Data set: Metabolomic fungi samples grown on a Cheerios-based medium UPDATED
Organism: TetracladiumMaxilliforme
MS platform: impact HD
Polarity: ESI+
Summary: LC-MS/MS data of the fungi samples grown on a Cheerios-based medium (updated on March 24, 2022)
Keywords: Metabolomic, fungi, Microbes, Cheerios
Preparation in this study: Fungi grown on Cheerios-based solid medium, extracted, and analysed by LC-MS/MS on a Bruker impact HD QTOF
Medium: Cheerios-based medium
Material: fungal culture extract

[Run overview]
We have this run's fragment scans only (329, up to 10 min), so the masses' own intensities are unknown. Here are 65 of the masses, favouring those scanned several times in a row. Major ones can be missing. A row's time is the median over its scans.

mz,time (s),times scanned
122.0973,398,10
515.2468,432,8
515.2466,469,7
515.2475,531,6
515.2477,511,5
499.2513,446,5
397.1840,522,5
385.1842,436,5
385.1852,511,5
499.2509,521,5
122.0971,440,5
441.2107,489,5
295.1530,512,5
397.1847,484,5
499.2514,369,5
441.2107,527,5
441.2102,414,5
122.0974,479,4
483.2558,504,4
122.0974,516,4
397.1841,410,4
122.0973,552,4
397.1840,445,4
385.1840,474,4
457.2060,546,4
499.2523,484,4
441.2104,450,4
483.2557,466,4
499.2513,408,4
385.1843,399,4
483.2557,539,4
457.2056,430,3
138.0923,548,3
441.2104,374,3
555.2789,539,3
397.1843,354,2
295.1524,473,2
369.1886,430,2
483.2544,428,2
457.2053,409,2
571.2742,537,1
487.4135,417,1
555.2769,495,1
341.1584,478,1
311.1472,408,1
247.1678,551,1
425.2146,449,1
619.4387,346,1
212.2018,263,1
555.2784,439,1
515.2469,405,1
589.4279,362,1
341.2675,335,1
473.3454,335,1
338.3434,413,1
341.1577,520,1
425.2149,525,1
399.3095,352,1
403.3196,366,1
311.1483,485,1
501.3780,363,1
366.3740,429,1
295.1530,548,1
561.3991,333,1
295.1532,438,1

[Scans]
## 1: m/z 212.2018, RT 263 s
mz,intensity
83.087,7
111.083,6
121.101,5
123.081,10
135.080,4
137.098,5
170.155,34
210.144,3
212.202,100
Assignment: Ion C13H26NO+, likely [M+H]+ of C13H25NO; structure open.

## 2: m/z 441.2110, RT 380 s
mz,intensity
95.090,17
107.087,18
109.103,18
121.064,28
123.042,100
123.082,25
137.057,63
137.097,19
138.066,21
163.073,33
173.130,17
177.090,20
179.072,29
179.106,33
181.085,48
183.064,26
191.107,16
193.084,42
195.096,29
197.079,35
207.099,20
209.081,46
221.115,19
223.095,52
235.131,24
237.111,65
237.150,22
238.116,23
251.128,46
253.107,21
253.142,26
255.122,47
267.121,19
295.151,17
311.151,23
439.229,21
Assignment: Ion C20H34NaO9+, likely [M+Na]+ of C20H34O9; structure open.
Fragment ions:
  138.066: C8H10O2+•
  179.106: C11H15O2+
  191.107: C12H15O2+
  207.099: C10H16NaO3+
  253.107: C13H17O5+
  295.151: C14H24NaO5+ loss of C6H10O4

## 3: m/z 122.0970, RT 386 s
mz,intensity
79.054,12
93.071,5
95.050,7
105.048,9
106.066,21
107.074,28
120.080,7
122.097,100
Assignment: Ion C8H12N+, likely [M+H]+ of C8H11N; structure open. Class: Pyridines and derivatives.
Structure candidates for C8H11N [M+H]+, most likely first:
  2,4,6-Trimethylpyridine, Cc1cc(C)nc(C)c1, p=0.38
  2,3,6-trimethylpyridine, Cc1ccc(C)c(C)n1, p=0.04
  not listed, p=0.58
Fragment ions:
  79.054: C6H7+ loss of C2H5N
  93.071: C7H9+ loss of CH3N
  107.074: C7H9N+•
  122.097: C8H12N+ precursor

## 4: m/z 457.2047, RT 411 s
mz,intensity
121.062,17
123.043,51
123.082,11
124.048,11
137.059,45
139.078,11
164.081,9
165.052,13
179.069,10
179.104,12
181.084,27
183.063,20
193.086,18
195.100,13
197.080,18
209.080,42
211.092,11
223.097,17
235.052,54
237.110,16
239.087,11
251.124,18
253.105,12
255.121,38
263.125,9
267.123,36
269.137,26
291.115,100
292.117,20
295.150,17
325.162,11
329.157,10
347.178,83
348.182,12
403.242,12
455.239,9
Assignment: Ion C20H34NaO10+, likely [M+Na]+ of C20H34O10; structure open. A better scan would help confirm this.
Fragment ions:
  179.104: C9H16NaO2+
  239.087: C10H16NaO5+
  263.125: C13H20NaO4+ loss of C7H14O6
  295.150: C14H24NaO5+ loss of C6H10O5
  325.162: C15H26NaO6+ loss of C5H8O4

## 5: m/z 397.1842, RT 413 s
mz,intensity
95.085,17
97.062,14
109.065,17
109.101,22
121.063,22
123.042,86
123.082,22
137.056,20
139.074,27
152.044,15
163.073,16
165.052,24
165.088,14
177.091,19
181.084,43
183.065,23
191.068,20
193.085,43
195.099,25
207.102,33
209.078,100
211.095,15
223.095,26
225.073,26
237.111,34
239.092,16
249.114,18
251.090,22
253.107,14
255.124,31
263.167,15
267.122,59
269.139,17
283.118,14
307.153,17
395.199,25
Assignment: Ion C18H30NaO8+, likely [M+Na]+ of C18H30O8; structure open. A better scan would help confirm this.
Fragment ions:
  95.085: C7H11+
  97.062: C4H10NaO+
  109.065: C7H9O+
  109.101: C8H13+
  165.088: C8H14NaO2+
  191.068: C9H12NaO3+
  207.102: C12H15O3+
  225.073: C9H14NaO5+ loss of C9H16O3
  239.092: C12H15O5+
  251.090: C11H16NaO5+ loss of C7H14O3
  253.107: C13H17O5+
  269.139: C14H21O5+ loss of C4H9NaO3
  283.118: C14H19O6+

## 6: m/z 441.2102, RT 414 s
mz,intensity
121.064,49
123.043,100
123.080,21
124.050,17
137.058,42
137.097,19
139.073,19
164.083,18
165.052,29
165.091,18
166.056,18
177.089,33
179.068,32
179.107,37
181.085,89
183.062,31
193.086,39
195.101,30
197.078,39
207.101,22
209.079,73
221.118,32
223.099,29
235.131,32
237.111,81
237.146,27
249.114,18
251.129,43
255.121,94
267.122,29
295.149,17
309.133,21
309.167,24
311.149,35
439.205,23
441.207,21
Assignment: Ion C20H34NaO9+, likely [M+Na]+ of C20H34O9; structure open. A better scan would help confirm this.
Fragment ions:
  123.080: C8H11O+
  137.097: C9H13O+
  139.073: C6H12NaO2+
  164.083: C10H12O2+•
  165.091: C10H13O2+
  179.107: C11H15O2+
  207.101: C12H15O3+
  221.118: C13H17O3+
  237.146: C12H22NaO3+
  295.149: C14H24NaO5+ loss of C6H10O4
  309.167: C15H26NaO5+ loss of C5H8O4
  311.149: C16H23O6+

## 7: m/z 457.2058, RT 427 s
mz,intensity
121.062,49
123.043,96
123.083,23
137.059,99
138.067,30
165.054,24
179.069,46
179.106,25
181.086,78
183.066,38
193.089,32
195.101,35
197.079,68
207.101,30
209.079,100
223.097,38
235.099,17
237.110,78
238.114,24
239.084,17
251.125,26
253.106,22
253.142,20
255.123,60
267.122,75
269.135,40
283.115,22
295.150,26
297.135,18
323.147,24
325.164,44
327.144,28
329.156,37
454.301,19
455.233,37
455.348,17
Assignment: Ion C20H34NaO10+, likely [M+Na]+ of C20H34O10; structure open. A better scan would help confirm this.
Fragment ions:
  138.067: C8H10O2+•
  179.106: C11H15O2+
  207.101: C12H15O3+
  269.135: C12H22NaO5+ loss of C8H12O5
  283.115: C12H20NaO6+ loss of C8H14O4
  295.150: C14H24NaO5+ loss of C6H10O5
  327.144: C16H23O7+
  329.156: C14H26NaO7+ loss of C6H8O3

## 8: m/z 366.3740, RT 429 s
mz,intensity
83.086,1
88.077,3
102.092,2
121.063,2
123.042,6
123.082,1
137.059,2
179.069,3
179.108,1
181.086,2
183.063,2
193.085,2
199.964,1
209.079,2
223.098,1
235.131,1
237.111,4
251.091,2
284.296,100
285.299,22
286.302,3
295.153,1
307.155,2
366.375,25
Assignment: [M+H]+ of C24H47NO; a weak lead is N-cyclohexyloctadecanamide, CCCCCCCCCCCCCCCCCC(=O)NC1CCCCC1 or something close to it. A better scan would help confirm this.
Fragment ions:
  284.296: C18H38NO+ loss of C6H10
  366.375: C24H48NO+ precursor

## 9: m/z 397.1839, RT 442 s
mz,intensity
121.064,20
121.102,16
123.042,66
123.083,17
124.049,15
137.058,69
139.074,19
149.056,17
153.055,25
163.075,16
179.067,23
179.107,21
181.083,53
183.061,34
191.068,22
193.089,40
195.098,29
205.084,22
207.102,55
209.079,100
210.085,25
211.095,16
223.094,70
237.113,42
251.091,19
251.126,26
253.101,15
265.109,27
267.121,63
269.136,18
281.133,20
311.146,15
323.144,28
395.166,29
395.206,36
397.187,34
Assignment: Ion C18H30NaO8+, likely [M+Na]+ of C18H30O8; structure open. A better scan would help confirm this.
Fragment ions:
  139.074: C8H11O2+
  149.056: C7H10NaO2+
  153.055: C8H9O3+
  179.107: C11H15O2+
  191.068: C9H12NaO3+
  207.102: C12H15O3+
  323.144: C15H24NaO6+ loss of C3H6O2
  397.187: C18H30NaO8+ precursor

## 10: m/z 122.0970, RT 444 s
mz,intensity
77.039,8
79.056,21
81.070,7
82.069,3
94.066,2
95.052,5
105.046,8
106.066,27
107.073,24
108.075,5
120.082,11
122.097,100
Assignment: Ion C8H12N+, likely [M+H]+ of C8H11N; structure open. Class: Pyridines and derivatives.
Structure candidates for C8H11N [M+H]+, most likely first:
  2,4,6-Trimethylpyridine, Cc1cc(C)nc(C)c1, p=0.38
  2,3,6-trimethylpyridine, Cc1ccc(C)c(C)n1, p=0.04
  not listed, p=0.58
Fragment ions:
  77.039: C6H5+ loss of C2H7N
  81.070: C6H9+ loss of C2H3N
  94.066: C6H8N+ loss of C2H4
  106.066: C7H8N+ loss of CH4
  107.073: C7H9N+•
  122.097: C8H12N+ precursor

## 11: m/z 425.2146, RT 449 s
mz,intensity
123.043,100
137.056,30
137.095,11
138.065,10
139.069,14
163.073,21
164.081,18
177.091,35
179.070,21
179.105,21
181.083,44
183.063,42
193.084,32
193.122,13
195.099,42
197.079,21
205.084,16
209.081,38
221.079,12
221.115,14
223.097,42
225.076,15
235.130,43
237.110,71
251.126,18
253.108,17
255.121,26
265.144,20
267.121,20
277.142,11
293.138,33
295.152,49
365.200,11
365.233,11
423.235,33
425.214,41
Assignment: Ion C20H34NaO8+, likely [M+Na]+ of C20H34O8; structure open.
Fragment ions:
  137.095: C9H13O+
  179.105: C9H16NaO2+
  193.122: C12H17O2+
  221.115: C11H18NaO3+
  225.076: C11H13O5+
  235.130: C12H20NaO3+ loss of C8H14O5
  253.108: C13H17O5+
  265.144: C15H21O4+
  277.142: C14H22NaO4+ loss of C6H12O4
  293.138: C14H22NaO5+ loss of C6H12O3
  425.214: C20H34NaO8+ precursor

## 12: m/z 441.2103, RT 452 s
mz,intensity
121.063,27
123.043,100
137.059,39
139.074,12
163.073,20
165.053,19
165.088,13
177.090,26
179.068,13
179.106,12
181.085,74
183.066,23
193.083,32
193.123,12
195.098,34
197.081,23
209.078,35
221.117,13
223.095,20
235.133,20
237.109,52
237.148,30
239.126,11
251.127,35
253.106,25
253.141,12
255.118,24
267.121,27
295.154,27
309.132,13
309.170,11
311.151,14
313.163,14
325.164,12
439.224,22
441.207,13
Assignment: Ion C20H34NaO9+, likely [M+Na]+ of C20H34O9; structure open. A better scan would help confirm this.
Fragment ions:
  139.074: C6H12NaO2+
  165.088: C8H14NaO2+
  179.106: C11H15O2+
  193.123: C12H17O2+
  221.117: C13H17O3+
  235.133: C14H19O3+
  237.148: C14H21O3+
  295.154: C16H23O5+
  309.132: C14H22NaO6+ loss of C6H12O3
  309.170: C17H25O5+
  325.164: C17H25O6+
  441.207: C20H34NaO9+ precursor

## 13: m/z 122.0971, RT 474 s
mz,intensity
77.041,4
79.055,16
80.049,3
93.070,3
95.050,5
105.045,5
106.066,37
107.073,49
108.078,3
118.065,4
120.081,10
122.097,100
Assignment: Ion C8H12N+, likely [M+H]+ of C8H11N; structure open. Class: Pyridines and derivatives.
Structure candidates for C8H11N [M+H]+, most likely first:
  2,4,6-Trimethylpyridine, Cc1cc(C)nc(C)c1, p=0.38
  2,3,6-trimethylpyridine, Cc1ccc(C)c(C)n1, p=0.04
  not listed, p=0.58
Fragment ions:
  79.055: C6H7+ loss of C2H5N
  80.049: C5H6N+ loss of C3H6
  93.070: C7H9+ loss of CH3N
  106.066: C7H8N+ loss of CH4
  107.073: C7H9N+•
  122.097: C8H12N+ precursor

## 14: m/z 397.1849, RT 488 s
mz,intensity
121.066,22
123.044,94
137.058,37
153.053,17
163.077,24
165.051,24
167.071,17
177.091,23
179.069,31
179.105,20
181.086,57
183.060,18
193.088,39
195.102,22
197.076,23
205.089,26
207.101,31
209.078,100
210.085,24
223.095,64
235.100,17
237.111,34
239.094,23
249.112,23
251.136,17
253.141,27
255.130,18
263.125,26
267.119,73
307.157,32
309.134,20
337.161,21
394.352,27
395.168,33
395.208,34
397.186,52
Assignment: Ion C18H30NaO8+, likely [M+Na]+ of C18H30O8; structure open. A better scan would help confirm this.
Fragment ions:
  153.053: C8H9O3+
  167.071: C9H11O3+
  207.101: C12H15O3+
  263.125: C13H20NaO4+ loss of C5H10O4
  309.134: C16H21O6+
  337.161: C16H26NaO6+ loss of C2H4O2
  397.186: C18H30NaO8+ precursor

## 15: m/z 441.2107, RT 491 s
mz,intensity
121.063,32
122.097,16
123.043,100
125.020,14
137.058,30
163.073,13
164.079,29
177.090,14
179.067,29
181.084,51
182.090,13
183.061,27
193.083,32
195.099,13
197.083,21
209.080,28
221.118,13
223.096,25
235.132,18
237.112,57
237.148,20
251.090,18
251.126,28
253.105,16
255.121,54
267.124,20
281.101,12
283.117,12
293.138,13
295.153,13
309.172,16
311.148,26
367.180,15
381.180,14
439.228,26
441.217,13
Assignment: Ion C20H34NaO9+, likely [M+Na]+ of C20H34O9; structure open. A better scan would help confirm this.
Fragment ions:
  125.020: C4H6NaO3+
  221.118: C13H17O3+
  237.148: C14H21O3+
  251.090: C11H16NaO5+ loss of C9H18O4
  281.101: C12H18NaO6+ loss of C8H16O3
  283.117: C14H19O6+
  293.138: C14H22NaO5+ loss of C6H12O4
  311.148: C16H23O6+

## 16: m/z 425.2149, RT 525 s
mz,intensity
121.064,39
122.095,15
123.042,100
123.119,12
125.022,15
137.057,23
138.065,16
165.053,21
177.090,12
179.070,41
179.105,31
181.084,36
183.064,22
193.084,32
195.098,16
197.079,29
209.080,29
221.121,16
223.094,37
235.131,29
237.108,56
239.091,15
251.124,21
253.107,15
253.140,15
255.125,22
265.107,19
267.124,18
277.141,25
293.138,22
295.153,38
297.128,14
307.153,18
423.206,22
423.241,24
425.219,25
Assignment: Ion C20H34NaO8+, likely [M+Na]+ of C20H34O8; structure open.
Fragment ions:
  125.022: C6H5O3+
  179.105: C11H15O2+
  239.091: C12H15O5+
  253.107: C13H17O5+
  253.140: C12H22NaO4+ loss of C8H12O4
  277.141: C14H22NaO4+ loss of C6H12O4
  295.153: C16H23O5+
  297.128: C13H22NaO6+ loss of C7H12O2

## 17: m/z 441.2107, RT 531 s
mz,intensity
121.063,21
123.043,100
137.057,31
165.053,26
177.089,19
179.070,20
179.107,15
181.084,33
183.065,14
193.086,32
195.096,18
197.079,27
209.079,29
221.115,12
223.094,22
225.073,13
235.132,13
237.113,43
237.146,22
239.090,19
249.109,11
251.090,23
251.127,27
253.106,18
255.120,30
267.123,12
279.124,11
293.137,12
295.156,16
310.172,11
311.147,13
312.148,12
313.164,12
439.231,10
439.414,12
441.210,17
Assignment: Ion C20H34NaO9+, likely [M+Na]+ of C20H34O9; structure open. A better scan would help confirm this.
Fragment ions:
  179.107: C11H15O2+
  221.115: C11H18NaO3+
  225.073: C9H14NaO5+
  235.132: C14H19O3+
  237.146: C12H22NaO3+
  239.090: C12H15O5+
  249.109: C12H18NaO4+ loss of C8H16O5
  251.090: C11H16NaO5+ loss of C9H18O4
  293.137: C14H22NaO5+ loss of C6H12O4
  441.210: C20H34NaO9+ precursor

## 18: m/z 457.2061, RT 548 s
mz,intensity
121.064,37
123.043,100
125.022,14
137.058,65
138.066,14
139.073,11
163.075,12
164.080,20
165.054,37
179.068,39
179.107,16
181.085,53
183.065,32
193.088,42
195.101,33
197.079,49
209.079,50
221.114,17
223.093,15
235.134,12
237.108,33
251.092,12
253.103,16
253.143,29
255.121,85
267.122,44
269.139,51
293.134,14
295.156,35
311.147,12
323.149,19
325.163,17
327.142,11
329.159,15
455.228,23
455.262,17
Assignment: Ion C20H34NaO10+, likely [M+Na]+ of C20H34O10; structure open. A better scan would help confirm this.
Fragment ions:
  125.022: C6H5O3+
  138.066: C8H10O2+•
  139.073: C6H12NaO2+
  179.107: C11H15O2+
  221.114: C11H18NaO3+
  235.134: C14H19O3+
  251.092: C13H15O5+
  253.103: C11H18NaO5+
  253.143: C14H21O4+
  269.139: C14H21O5+ loss of C6H13NaO5
  293.134: C14H22NaO5+ loss of C6H12O5
  323.149: C17H23O6+
  329.159: C16H25O7+ loss of C4H9NaO3

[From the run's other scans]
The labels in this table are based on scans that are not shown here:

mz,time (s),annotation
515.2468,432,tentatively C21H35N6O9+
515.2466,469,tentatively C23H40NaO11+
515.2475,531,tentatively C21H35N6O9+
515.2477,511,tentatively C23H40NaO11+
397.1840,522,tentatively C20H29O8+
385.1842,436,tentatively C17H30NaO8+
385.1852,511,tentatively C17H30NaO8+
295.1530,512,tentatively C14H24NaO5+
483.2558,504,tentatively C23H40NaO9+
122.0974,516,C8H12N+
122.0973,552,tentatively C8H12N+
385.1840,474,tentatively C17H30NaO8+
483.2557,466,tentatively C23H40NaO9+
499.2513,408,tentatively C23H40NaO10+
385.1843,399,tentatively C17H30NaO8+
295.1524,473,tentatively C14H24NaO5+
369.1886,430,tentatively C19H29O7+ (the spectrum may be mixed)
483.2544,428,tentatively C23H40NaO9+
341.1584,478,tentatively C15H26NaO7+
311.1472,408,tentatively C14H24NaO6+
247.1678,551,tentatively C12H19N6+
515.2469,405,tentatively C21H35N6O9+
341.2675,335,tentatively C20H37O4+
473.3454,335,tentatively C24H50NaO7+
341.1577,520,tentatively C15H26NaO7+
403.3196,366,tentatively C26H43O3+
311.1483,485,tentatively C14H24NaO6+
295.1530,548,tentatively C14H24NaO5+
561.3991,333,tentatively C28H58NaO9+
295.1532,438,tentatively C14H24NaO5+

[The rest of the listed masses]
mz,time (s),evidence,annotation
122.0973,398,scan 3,probably C8H11N [M+H]+
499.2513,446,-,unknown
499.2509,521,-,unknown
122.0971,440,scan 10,probably C8H11N [M+H]+
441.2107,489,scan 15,probably C20H34O9 [M+Na]+
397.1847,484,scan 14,probably C18H30O8 [M+Na]+
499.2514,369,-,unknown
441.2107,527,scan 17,probably C20H34O9 [M+Na]+
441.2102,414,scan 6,probably C20H34O9 [M+Na]+
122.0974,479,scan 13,probably C8H11N [M+H]+
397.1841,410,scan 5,probably C18H30O8 [M+Na]+
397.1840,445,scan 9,probably C18H30O8 [M+Na]+
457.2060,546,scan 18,probably C20H34O10 [M+Na]+
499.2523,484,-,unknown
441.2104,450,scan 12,probably C20H34O9 [M+Na]+
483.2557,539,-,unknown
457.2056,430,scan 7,probably C20H34O10 [M+Na]+
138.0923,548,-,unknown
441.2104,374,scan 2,probably C20H34O9 [M+Na]+
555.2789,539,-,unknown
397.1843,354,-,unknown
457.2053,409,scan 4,probably C20H34O10 [M+Na]+
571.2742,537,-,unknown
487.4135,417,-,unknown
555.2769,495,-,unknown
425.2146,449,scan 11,probably C20H34O8 [M+Na]+
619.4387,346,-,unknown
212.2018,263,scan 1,probably C13H25NO [M+H]+
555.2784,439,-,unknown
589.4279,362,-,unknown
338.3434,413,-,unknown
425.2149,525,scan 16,probably C20H34O8 [M+Na]+
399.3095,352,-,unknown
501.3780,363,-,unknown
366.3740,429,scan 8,"tentatively N-cyclohexyloctadecanamide or an isomer, C24H47NO [M+H]+, usually a lab contaminant"

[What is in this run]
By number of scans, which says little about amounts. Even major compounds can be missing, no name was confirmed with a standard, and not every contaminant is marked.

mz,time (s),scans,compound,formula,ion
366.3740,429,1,"tentatively N-cyclohexyloctadecanamide or an isomer, usually a lab contaminant",C24H47NO,[M+H]+